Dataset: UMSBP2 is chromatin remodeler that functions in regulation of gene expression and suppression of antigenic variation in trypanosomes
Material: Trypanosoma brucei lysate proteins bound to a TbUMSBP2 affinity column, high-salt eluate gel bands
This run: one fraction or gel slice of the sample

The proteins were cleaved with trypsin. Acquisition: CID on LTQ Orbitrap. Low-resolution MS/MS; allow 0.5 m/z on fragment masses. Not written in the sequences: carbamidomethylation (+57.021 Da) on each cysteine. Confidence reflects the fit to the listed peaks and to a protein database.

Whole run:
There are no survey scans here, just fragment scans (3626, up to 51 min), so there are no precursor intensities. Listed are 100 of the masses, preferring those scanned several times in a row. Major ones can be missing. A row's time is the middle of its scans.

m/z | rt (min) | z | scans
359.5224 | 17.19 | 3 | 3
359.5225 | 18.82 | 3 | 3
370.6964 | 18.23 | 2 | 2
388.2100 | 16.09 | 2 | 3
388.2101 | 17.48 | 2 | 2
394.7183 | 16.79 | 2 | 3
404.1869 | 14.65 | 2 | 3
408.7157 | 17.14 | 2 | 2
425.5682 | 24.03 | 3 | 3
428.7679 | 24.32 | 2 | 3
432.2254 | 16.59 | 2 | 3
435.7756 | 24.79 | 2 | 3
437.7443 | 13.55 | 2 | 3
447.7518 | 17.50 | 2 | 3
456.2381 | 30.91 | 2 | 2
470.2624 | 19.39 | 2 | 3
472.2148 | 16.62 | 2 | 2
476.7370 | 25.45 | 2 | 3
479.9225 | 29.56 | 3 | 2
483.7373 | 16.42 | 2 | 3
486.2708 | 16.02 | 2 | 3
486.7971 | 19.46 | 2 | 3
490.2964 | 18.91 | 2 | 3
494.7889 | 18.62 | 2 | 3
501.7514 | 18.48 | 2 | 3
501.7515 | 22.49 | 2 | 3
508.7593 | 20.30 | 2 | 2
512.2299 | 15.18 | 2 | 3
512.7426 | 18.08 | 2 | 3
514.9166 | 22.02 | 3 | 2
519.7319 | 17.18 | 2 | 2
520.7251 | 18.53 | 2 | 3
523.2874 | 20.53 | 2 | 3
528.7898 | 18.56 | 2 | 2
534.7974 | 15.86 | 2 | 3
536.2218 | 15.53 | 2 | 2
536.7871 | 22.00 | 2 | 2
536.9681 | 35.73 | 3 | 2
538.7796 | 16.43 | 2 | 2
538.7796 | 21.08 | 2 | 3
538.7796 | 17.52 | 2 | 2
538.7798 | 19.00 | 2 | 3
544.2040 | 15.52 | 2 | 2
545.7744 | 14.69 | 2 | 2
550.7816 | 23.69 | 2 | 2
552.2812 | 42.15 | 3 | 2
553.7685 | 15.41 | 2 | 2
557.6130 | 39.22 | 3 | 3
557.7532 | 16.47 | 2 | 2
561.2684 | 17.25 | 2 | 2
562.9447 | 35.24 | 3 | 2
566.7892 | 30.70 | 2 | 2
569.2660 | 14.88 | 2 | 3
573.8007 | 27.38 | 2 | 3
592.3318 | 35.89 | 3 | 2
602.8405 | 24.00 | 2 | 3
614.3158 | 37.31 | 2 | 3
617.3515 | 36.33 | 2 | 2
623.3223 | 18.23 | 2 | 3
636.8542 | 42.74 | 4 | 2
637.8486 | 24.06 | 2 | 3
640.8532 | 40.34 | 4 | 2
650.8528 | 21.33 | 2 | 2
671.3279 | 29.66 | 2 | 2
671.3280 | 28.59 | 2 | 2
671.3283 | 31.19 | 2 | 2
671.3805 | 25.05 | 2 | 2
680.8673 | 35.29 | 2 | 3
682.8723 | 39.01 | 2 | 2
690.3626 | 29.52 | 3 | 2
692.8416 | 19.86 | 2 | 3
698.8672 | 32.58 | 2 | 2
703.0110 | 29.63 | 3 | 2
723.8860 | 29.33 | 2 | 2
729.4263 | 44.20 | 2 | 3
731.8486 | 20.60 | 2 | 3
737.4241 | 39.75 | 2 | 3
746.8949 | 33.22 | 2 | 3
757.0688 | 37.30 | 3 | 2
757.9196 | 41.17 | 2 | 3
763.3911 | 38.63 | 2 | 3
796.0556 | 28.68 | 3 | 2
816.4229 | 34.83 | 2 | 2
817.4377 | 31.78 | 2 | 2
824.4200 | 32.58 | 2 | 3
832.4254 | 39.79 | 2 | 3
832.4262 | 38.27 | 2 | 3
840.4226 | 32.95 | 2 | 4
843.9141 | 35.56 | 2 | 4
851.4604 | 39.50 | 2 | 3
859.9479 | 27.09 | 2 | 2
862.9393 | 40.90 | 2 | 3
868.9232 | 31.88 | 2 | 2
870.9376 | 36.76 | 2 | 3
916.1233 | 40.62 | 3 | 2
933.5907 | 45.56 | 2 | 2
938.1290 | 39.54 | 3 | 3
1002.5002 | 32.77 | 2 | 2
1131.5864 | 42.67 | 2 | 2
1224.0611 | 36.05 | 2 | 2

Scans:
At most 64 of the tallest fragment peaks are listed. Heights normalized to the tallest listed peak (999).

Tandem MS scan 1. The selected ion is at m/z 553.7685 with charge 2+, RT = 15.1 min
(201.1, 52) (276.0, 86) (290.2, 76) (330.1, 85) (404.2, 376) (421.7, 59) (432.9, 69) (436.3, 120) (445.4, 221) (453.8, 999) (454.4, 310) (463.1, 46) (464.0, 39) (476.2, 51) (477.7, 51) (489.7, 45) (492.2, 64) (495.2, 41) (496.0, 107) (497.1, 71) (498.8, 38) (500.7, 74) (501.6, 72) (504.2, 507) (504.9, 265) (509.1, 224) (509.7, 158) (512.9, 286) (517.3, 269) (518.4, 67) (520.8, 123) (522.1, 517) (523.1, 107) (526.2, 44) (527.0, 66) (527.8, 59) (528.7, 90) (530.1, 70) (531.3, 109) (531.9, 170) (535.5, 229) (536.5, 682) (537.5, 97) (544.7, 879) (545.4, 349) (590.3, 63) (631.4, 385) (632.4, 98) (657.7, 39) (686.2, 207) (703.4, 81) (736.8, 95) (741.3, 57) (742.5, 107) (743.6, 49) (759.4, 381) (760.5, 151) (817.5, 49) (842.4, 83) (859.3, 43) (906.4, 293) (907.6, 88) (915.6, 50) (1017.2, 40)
Ions assigned: y7++ 453.8; precursor-H2O++ 544.7; y8++ 504.2; y5 631.4; y6 759.4; y3 404.2; y7 906.4; y4 517.3; y6 M+1 760.5; y6-NH3 742.5; y5 M+1 632.4; y7 M+1 907.6; b3-H2O 330.1; b6 703.4; y2 290.2; y4 M+1 518.4; b5 590.3; y6-H2O 741.3; b2 201.1; b4 476.2; b7 817.5; y6-NH3 M+1 743.6
Sequence: VTM[+15.9949]QNLNDR (firm)
Source protein: Keratin, type I cytoskeletal 10 (KRT10, P13645, Homo sapiens) (or a close relative), a common contaminant

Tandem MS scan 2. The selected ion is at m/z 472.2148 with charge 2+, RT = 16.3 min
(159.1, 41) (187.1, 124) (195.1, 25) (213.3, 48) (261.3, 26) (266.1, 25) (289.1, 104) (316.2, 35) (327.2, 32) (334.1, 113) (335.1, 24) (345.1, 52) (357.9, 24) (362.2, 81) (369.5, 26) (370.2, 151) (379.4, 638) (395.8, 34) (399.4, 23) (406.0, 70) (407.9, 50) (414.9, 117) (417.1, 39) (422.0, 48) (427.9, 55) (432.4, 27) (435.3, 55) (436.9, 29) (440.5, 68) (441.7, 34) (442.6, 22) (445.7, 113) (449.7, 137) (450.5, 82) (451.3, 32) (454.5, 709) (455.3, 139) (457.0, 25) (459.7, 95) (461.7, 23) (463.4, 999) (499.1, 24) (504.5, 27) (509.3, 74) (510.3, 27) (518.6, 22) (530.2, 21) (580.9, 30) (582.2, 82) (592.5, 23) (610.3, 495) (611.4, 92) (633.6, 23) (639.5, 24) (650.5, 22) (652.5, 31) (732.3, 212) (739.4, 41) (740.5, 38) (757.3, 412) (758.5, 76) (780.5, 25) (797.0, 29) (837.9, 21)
Ions assigned: precursor-H2O++ 463.4; y6++ 379.4; y5 610.3; y6 757.3; y6-H2O++ 370.2; b2 187.1; y7++ 414.9; b3 334.1; y5 M+1 611.4; b5 582.2; y3 362.2; y6 M+1 758.5; y4 509.3; y6-H2O 739.4; a2 159.1; b4-H2O 417.1; b3-H2O 316.2; y4 M+1 510.3; y2 261.3
Sequence: DAFTM[+15.9949]TNK (firm)
Source protein: Hydroxymethylglutaryl-CoA synthase (Tb08.11J15.640, Q57YL2)

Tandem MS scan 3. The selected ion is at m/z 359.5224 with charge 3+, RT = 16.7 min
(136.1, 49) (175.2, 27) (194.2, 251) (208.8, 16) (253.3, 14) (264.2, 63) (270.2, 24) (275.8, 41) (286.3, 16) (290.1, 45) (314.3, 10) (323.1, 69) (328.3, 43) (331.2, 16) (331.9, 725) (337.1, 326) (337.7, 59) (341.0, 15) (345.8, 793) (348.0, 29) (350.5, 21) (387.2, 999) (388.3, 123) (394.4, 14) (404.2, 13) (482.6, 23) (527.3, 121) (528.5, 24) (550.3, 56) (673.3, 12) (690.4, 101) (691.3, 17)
Ions assigned: y3 387.2; b5++ 345.8; b5-H2O++ or b5-NH3++ 337.1; y3++ 194.2; y3 M+1 388.3; b4 527.3; b5 690.4; b4++ 264.2; y4 550.3; imm. Y 136.1; y2 290.1; y4++ 275.8; y1 175.2; b2 270.2; b4 M+1 528.5; b5 M+1 691.3
Sequence: LREQYPDR (firm)
Source protein: Tubulin beta chain (TB927.1.2330, Q4GYY6)

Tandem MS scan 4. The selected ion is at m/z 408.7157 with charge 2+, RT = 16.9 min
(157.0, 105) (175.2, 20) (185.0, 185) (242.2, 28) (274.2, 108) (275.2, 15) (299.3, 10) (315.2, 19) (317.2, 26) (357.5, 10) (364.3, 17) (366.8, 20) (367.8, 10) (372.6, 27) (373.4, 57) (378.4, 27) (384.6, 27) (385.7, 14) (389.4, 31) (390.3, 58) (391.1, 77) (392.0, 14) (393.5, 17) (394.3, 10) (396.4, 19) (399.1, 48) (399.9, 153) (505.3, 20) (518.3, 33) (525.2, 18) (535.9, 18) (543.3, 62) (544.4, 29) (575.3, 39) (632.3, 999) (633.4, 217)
Ions assigned: y6 632.3; y6 M+1 633.4; b2 185.0; precursor-H2O++ 399.9; y2 274.2; y1-H2O or a2 157.0; b6 543.3; y7++ 373.4; y5 575.3; y4 518.3; y3 389.4; b6 M+1 544.4; b3 242.2; y1 175.2
Sequence: ALGGEDVR (firm)
Source protein: Alpha-2-HS-glycoprotein (AHSG, P12763, Bos taurus), a common contaminant

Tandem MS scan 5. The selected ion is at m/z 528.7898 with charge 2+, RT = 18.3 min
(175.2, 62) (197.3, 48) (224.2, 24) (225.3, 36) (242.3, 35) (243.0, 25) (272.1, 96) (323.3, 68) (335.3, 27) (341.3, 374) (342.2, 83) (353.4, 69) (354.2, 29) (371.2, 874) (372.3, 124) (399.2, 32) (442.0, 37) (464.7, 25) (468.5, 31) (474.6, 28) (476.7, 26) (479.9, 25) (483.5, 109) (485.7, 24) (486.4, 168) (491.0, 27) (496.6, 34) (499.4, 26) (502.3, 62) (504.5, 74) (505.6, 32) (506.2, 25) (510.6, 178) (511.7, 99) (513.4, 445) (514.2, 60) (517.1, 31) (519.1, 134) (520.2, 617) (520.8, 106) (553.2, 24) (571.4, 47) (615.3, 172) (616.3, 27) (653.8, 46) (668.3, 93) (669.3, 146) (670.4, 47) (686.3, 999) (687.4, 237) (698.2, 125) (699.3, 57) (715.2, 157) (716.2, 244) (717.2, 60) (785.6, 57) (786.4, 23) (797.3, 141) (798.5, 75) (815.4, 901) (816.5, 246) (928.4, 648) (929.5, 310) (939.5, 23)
Ions assigned: y6 686.3; y7 815.4; y3 or b3 371.2; y8 928.4; precursor-H2O++ 520.2; y8 M+1 929.5; y7 M+1 816.5; y6 M+1 687.4; y5 615.3; y4 486.4; b6-NH3 or y6-NH3 669.3; y7-H2O 797.3; y2 272.1; b6-H2O or y6-H2O 668.3; y7-H2O M+1 798.5; y1 175.2; b5 571.4; b2-NH3 225.3; b2 242.3; y5 M+1 616.3; y8++ 464.7; b2-H2O 224.2; b5-H2O 553.2
Sequence: KIEAEDVPR (firm)
Source protein: carboxypeptidase Taq (Tb11.02.0100, Q386R0)

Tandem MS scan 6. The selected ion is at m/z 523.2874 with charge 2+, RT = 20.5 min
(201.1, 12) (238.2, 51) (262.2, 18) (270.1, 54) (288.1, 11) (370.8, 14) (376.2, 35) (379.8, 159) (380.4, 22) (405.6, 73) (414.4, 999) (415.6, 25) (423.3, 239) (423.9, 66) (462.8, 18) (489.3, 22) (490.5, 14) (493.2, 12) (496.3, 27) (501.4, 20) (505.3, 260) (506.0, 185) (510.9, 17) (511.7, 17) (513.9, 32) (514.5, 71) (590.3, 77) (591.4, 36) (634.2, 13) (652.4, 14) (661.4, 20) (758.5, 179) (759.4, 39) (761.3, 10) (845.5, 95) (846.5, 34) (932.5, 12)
Ions assigned: y8-H2O++ 414.4; y8++ 423.3; y7 758.5; y7++ 379.8; y8 845.5; y5 590.3; precursor-H2O++ 514.5; b3-H2O 270.1; y7 M+1 759.4; y5 M+1 591.4; y3 376.2; y8 M+1 846.5; y4 489.3; y6 661.4; y2 262.2
Sequence: LSSPATLNSR (firm)
Source protein: Trypsin (P00761, Sus scrofa), a common contaminant

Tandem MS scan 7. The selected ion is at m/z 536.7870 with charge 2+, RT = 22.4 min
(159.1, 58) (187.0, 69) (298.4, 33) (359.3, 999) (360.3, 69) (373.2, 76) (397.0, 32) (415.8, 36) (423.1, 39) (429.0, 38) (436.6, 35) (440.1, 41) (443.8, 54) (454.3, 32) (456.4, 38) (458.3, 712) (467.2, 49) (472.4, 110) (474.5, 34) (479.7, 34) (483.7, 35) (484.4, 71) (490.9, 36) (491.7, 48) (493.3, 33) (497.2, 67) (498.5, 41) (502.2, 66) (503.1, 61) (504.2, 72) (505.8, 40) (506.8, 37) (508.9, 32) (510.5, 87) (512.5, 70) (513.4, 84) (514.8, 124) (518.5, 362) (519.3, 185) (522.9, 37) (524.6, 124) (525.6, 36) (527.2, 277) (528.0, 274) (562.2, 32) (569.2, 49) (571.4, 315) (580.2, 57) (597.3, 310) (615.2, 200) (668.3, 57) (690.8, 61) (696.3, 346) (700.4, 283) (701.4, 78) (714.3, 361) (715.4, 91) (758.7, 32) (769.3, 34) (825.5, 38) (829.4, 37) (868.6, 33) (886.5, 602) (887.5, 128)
Ions assigned: y3 359.3; y4 458.3; y8 886.5; b7 714.3; b7-H2O 696.3; y5 571.4; b6-H2O 597.3; y6 700.4; b6 615.2; y8 M+1 887.5; b7 M+1 715.4; y6 M+1 701.4; b4 373.2; y3 M+1 360.3; b5 502.2; a2 159.1; y7 829.4; y9++ 493.3
Sequence: SVGEEIVPSR (firm)
Source protein: Acid phosphatase, putative (Tb10.6k15.3720, Q38AR1)

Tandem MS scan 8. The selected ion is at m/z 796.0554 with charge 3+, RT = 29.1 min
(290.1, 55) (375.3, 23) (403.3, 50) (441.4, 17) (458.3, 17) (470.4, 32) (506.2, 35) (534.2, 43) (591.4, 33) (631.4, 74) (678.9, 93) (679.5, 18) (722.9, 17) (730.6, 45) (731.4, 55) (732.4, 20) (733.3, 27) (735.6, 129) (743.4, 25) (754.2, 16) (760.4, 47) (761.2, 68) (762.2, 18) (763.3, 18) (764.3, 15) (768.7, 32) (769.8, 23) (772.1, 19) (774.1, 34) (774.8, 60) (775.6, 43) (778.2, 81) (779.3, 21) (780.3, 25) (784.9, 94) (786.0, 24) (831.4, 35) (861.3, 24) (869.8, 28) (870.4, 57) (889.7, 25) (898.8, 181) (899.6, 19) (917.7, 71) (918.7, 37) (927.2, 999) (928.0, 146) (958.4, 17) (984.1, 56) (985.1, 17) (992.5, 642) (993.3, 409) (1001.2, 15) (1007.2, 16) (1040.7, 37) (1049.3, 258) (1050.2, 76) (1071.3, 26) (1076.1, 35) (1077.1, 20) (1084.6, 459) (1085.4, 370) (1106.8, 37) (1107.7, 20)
Ions assigned: y17++ 927.2; y18++ 992.5; y20++ 1084.6; y19++ 1049.3; y16++ 898.8; y12++ 735.6; y13++ 784.9; y11++ 678.9; b15++ 778.2; y5 631.4; b10 917.7; b3 290.1; b4 403.3; y6 730.6; b5 534.2; b10 M+1 918.7; b21++ 1106.8; y7 831.4; b6 591.4; b8-H2O 743.4
Sequence: AM[+15.9949]ALMGGIGVIHNNCTVEQQAR (firm)
Source protein: Inosine-5'-monophosphate dehydrogenase (P50098)

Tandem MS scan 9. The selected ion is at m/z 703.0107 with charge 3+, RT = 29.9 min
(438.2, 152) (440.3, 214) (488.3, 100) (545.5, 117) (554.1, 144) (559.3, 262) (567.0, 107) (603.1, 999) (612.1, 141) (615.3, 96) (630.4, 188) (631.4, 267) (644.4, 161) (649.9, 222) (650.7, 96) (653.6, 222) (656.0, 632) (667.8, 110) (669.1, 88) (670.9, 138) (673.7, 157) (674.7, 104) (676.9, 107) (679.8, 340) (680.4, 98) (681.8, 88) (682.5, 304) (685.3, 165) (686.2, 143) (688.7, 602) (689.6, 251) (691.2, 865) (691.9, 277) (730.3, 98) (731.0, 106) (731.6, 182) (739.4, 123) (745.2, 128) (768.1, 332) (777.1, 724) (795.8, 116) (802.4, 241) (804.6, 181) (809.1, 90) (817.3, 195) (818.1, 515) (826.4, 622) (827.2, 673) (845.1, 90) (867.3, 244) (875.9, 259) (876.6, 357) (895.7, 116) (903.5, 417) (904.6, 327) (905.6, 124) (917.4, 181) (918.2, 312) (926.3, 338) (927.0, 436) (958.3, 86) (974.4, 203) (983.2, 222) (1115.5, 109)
Ions assigned: b12++ 603.1; y15++ 777.1; y16++ 826.4; b14++ 688.7; y9 903.5; y18++ 926.3; y5 559.3; y17++ 875.9; y8 802.4; b13++ 653.6; y19++ 983.2; y6 630.4; y7 731.6; b5-H2O 438.2; b15++ or y14-H2O++ 739.4; b11++ 545.5; y11 1115.5
Sequence: AALTVVGDNLPDTATAGNVNR, carrying a calcium ion in place of two protons (+37.947 Da) at an undetermined site (good)
Source protein: Cytosolic nonspecific dipeptidase, putative (Tb10.389.1480, Q389B7)

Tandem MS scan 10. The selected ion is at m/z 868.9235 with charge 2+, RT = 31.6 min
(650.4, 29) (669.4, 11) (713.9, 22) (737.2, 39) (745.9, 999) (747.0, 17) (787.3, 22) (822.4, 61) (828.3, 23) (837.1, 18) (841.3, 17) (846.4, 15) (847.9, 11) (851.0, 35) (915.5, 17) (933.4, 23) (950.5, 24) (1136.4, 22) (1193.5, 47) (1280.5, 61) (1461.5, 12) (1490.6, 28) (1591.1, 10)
Ions assigned: y13++ 745.9; y11 1280.5; y7 822.4; y10 1193.5; y5 650.4; y13 1490.6; y8 950.5; y8-NH3 933.4; b7 787.3; y9 1136.4; b8 915.5
Sequence: FVPISGWQGDNM[+15.9949]IEK (firm)
Source protein: Elongation factor 1-alpha 1 (TEF1, P86934)

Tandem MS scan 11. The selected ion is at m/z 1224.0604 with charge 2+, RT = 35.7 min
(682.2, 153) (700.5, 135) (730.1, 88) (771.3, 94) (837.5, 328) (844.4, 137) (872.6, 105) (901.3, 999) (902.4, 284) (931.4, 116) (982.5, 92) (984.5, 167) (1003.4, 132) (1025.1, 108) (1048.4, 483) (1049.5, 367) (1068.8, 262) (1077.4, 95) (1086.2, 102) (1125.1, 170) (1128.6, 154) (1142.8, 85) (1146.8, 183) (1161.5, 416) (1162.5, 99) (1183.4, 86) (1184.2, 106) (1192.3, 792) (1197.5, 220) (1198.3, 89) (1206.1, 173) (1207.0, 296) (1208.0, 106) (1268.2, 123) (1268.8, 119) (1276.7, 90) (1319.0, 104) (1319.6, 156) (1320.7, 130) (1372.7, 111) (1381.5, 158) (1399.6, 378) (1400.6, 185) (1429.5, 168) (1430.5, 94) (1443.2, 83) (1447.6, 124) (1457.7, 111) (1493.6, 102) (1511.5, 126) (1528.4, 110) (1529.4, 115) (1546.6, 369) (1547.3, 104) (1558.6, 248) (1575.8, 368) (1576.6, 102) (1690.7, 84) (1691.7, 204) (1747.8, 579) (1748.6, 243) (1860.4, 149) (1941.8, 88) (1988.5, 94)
Ions assigned: y7 901.3; y15 1747.8; y8 1048.4; y9 1161.5; b14 1399.6; b15 1546.6; y13 1575.8; y8 M+1 1049.5; y7 M+1 902.4; y13-NH3 1558.6; y15 M+1 1748.6; b12-H2O 1197.5; b14 M+1 1400.6; y20++ 1125.1; y11 1319.6; b11 1128.6; y6 or a9 844.4; b7 700.5; y11 M+1 1320.7; y12 1447.6; y13 M+1 1576.6; y9 M+1 1162.5; b10-H2O 982.5; y14 1690.7
Sequence: TPIMGSIGDQQSALFGNM[+15.9949]CFEK (firm)
Source protein: Glycerol kinase, glycosomal (GK, Q9NJP9)

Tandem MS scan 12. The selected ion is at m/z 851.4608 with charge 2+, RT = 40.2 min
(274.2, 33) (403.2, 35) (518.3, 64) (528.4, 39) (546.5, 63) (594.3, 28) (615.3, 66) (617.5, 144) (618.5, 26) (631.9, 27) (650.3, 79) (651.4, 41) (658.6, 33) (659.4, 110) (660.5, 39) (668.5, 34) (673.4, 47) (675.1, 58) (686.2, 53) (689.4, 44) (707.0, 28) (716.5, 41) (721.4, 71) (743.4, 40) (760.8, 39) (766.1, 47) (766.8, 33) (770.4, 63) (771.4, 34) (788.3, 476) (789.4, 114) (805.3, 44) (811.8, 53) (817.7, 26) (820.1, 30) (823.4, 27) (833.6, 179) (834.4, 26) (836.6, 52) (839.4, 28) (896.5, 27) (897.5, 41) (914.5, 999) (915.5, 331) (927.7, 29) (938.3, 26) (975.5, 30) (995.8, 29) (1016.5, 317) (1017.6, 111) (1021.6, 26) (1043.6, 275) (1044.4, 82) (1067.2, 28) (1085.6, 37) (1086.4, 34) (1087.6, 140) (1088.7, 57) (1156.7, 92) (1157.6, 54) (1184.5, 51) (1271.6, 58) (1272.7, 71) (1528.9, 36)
Ions assigned: y8 914.5; b7 788.3; y8 M+1 915.5; y9 1043.6; y5 617.5; b7 M+1 789.4; b6 659.4; y10 1156.7; y9 M+1 1044.4; b7-H2O 770.4; b5 546.5; y11 1271.6; y10 M+1 1157.6; y8-NH3 897.5; y6 716.5; b5-H2O 528.4; b6 M+1 660.5; b10 1085.6; y3 403.2; b7-H2O M+1 771.4; y2 274.2; y8-H2O 896.5; y5 M+1 618.5
Sequence: AVFLDLEPTVVDEVR (firm)
Source protein: Tubulin alpha chain (TB927.1.2340, Q4GYY5)

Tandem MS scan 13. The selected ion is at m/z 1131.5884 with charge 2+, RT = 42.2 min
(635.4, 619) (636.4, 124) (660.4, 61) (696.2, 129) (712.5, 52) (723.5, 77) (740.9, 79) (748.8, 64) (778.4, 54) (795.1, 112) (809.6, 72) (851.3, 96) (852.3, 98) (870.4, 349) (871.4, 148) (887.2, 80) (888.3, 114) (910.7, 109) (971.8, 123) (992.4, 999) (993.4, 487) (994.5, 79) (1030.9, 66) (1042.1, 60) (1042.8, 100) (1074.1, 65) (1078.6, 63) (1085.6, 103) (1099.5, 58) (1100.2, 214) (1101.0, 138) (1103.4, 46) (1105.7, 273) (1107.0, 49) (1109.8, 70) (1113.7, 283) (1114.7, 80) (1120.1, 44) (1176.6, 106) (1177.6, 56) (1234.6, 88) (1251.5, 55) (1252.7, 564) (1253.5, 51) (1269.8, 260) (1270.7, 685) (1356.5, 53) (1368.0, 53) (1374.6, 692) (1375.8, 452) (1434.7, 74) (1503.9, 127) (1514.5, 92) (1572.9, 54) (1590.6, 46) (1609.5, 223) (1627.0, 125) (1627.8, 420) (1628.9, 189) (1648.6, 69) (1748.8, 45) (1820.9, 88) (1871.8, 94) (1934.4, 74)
Ions assigned: y8 992.4; y12 1374.6; b13 1270.7; y5 635.4; b13-H2O 1252.7; y8 M+1 993.4; y12 M+1 1375.8; b16 1627.8; b9-H2O 870.4; y9 1105.7; b16 M+1 1628.9; y13 1503.9; y5 M+1 636.4; b9 888.3; y17++ 910.7; y10 1176.6; b18 1871.8; y20++ 1074.1; y10 M+1 1177.6; y14-H2O 1572.9; y14 1590.6; y16 1748.8
Sequence: N[+0.9840]TIIATGSEPTALPFLPFDEK (good)
Source protein: Dihydrolipoyl dehydrogenase (Q04933)

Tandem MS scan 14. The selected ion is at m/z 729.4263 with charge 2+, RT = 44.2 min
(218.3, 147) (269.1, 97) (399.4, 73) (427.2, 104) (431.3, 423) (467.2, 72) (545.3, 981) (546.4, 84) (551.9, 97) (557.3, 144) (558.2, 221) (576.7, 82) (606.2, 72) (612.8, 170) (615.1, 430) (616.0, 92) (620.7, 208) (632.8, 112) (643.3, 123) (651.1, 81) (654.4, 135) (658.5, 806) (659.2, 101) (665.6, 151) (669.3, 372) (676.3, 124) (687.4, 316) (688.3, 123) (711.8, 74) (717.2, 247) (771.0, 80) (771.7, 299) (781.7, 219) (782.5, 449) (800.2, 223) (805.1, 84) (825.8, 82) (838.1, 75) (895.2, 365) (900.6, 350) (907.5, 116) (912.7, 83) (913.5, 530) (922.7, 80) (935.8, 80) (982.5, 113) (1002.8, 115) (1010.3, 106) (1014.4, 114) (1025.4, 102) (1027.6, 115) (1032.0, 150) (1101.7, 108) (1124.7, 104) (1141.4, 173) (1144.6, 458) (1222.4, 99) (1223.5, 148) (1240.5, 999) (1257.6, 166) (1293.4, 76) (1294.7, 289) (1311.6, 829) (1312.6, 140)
Ions assigned: b11 1240.5; y5 545.3; b12 1311.6; y6 658.5; b8 913.5; y10 1144.6; b7-H2O 782.5; y4 431.3; b6-H2O 669.3; y8 900.6; b6 687.4; y7 771.7; b12-NH3 1294.7; b5 558.2; b10 1141.4; y11 1257.6; y2 218.3; b12 M+1 1312.6; b6 M+1 688.3; b9 1027.6; b4 427.2; b10-NH3 1124.7; y5 M+1 546.4; a4 399.4
Sequence: TVIIMELINNVAK (firm)
Source protein: ATP synthase subunit beta, mitochondrial (Tb427.03.1380, Q9GPE9)

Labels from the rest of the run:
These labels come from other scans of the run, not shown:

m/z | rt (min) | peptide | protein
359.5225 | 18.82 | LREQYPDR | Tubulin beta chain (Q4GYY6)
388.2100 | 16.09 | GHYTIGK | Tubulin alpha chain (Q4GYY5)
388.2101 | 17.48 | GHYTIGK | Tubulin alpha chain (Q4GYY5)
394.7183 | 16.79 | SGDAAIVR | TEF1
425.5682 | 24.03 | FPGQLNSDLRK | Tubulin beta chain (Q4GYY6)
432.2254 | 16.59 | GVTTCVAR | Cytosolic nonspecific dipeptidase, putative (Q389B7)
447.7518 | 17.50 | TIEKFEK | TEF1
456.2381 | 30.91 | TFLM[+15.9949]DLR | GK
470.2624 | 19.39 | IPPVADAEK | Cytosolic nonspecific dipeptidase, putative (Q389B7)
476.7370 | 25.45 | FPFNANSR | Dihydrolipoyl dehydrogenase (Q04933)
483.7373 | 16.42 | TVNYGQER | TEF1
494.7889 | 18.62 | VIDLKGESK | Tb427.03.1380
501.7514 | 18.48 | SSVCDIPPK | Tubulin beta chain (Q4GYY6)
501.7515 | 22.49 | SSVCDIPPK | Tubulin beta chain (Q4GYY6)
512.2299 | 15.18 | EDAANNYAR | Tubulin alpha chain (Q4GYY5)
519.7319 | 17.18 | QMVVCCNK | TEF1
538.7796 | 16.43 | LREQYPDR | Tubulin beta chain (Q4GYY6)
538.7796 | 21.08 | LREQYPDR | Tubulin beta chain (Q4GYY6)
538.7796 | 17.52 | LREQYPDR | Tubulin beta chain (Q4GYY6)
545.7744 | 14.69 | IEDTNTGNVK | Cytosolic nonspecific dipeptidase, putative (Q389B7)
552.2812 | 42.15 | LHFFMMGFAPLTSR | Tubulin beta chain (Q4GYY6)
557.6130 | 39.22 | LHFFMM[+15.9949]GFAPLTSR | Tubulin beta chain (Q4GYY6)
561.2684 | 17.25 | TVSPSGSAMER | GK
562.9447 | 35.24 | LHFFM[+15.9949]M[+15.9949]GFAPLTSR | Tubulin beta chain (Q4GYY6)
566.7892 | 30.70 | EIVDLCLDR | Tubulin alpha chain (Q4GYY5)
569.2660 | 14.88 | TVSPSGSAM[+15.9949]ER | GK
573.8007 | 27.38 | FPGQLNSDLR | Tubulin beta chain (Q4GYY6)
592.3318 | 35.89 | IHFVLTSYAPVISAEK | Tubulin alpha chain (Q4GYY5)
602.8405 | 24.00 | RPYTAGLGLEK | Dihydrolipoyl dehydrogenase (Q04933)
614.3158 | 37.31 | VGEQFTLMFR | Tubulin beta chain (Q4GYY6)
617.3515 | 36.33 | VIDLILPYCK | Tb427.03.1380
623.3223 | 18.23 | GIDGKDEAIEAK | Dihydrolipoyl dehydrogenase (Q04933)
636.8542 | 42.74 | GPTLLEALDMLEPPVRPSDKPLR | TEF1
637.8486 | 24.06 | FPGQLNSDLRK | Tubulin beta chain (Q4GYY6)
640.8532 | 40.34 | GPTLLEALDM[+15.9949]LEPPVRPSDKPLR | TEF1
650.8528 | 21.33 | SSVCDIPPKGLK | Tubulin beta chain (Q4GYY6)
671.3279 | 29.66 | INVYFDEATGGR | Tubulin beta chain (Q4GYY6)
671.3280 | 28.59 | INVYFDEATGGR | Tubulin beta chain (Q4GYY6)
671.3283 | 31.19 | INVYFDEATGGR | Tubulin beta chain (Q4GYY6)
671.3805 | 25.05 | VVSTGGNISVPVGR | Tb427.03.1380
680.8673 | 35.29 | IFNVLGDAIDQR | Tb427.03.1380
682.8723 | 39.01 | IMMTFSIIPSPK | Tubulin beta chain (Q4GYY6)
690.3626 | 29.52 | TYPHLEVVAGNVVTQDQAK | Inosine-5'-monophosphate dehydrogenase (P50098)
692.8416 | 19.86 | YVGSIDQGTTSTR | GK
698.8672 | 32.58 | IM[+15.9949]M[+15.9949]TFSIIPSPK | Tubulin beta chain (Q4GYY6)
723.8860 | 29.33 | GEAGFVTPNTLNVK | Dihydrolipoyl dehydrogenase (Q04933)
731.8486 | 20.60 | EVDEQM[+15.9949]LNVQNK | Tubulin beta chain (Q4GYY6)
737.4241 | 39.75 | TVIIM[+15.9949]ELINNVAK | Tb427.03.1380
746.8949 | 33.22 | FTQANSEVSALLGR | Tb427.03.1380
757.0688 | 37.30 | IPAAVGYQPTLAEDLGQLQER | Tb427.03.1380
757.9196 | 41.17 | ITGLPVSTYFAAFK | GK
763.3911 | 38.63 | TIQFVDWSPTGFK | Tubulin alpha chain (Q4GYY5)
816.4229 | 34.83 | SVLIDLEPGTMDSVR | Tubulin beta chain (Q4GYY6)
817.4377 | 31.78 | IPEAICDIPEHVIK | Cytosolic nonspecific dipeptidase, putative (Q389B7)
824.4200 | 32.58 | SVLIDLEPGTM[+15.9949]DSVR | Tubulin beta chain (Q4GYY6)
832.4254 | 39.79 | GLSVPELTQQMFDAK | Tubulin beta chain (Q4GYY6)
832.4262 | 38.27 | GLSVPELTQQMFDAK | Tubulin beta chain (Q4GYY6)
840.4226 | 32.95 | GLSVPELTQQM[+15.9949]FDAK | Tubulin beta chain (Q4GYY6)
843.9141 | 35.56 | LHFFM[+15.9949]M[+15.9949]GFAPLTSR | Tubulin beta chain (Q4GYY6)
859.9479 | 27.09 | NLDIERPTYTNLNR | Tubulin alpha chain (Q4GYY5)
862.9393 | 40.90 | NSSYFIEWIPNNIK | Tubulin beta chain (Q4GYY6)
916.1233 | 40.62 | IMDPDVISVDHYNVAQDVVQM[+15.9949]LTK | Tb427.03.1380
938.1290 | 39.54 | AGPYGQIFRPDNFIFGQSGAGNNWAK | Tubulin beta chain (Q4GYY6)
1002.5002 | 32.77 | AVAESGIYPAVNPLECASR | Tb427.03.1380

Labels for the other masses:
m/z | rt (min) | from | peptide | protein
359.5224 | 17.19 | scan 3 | LREQYPDR | Tubulin beta chain (Q4GYY6)
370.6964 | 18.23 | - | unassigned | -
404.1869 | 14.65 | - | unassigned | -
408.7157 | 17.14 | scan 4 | ALGGEDVR | AHSG of Bos taurus, a contaminant
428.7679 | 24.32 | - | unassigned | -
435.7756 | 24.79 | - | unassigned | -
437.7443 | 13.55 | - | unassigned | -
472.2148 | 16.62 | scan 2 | DAFTM[+15.9949]TNK | Tb08.11J15.640
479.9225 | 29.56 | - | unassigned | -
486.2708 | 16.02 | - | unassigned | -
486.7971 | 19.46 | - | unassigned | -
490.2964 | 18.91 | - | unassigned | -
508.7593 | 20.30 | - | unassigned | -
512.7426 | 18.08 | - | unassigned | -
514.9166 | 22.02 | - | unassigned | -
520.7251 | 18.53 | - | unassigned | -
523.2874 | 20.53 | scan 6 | LSSPATLNSR | Trypsin (P00761) of Sus scrofa, a contaminant
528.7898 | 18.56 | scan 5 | KIEAEDVPR | carboxypeptidase Taq (Q386R0)
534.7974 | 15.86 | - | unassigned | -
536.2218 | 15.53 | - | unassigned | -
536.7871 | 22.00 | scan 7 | SVGEEIVPSR | Acid phosphatase, putative (Q38AR1)
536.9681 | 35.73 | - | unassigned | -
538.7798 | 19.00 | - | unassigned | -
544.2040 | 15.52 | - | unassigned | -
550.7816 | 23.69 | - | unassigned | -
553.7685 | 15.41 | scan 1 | VTM[+15.9949]QNLNDR | KRT10 of Homo sapiens (or a close relative), a contaminant
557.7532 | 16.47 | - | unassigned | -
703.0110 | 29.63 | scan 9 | AALTVVGDNLPDTATAGNVNR with a calcium ion in place of two protons (+37.947 Da); the site is not settled | Cytosolic nonspecific dipeptidase, putative (Q389B7)
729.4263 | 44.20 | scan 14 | TVIIMELINNVAK | Tb427.03.1380
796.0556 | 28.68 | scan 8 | AM[+15.9949]ALMGGIGVIHNNCTVEQQAR | Inosine-5'-monophosphate dehydrogenase (P50098)
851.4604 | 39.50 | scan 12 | AVFLDLEPTVVDEVR | Tubulin alpha chain (Q4GYY5)
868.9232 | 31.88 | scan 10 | FVPISGWQGDNM[+15.9949]IEK | TEF1
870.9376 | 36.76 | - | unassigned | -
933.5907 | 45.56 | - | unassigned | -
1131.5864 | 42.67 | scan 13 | N[+0.9840]TIIATGSEPTALPFLPFDEK | Dihydrolipoyl dehydrogenase (Q04933)
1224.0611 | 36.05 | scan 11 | TPIMGSIGDQQSALFGNM[+15.9949]CFEK | GK

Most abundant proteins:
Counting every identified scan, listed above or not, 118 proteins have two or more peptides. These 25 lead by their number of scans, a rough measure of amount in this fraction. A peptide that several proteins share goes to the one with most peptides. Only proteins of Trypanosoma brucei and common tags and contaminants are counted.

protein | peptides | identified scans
Tubulin beta chain (TB927.1.2330, Q4GYY6) | 35 | 230
Glycerol kinase, glycosomal (GK, Q9NJP9) | 37 | 105
Tubulin alpha chain (TB927.1.2340, Q4GYY5) | 29 | 101
ATP synthase subunit beta, mitochondrial (Tb427.03.1380, Q9GPE9) | 25 | 97
Elongation factor 1-alpha 1 (TEF1, P86934) | 25 | 82
Dihydrolipoyl dehydrogenase (Q04933) | 30 | 77
Inosine-5'-monophosphate dehydrogenase (P50098) | 35 | 74
CCT-beta (Tb11.42.0003, Q386W9) | 39 | 67
carboxypeptidase Taq (Tb11.02.0100, Q386R0) | 33 | 60
Cytosolic nonspecific dipeptidase, putative (Tb10.389.1480, Q389B7) | 17 | 50
RuvB-like helicase (Tb04.29M18.640, Q583J3) | 24 | 47
Keratin, type II cytoskeletal 1 (KRT1, P04264, Homo sapiens), a common contaminant | 36 | 46
ATP-dependent 6-phosphofructokinase (pfk, O15648) | 31 | 46
RuvB-like helicase (Tb04.2L9.390, Q581V4) | 27 | 44
Keratin, type I cytoskeletal 10 (KRT10, P13645, Homo sapiens), a common contaminant | 30 | 40
Inosine-5'-monophosphate dehydrogenase (Tb05.1P6.110, Q57ZS7) | 24 | 35
Eukaryotic peptide chain release factor subunit 1 (ERF1, Q9NAX8) | 23 | 35
Alanine aminotransferase, putative (TB927.1.3950, Q4GYI2) | 21 | 34
Aminopeptidase, putative (Tb11.02.4440, Q385B0) | 19 | 33
Probable eukaryotic initiation factor 4A (Tb10.61.2130, Q388E8) | 20 | 32
Adenosylhomocysteinase (Tb11.01.1350, Q383X0) | 22 | 30
Hydroxymethylglutaryl-CoA synthase (Tb08.11J15.640, Q57YL2) | 18 | 29
Succinyl-CoA:3-ketoacid-coenzyme A transferase (Tb11.02.0290, Q386P1) | 17 | 28
Uncharacterized protein (Tb06.30P15.360, Q586H9) | 21 | 27
Phosphotransferase (Tb10.70.5800, Q38C41) | 19 | 27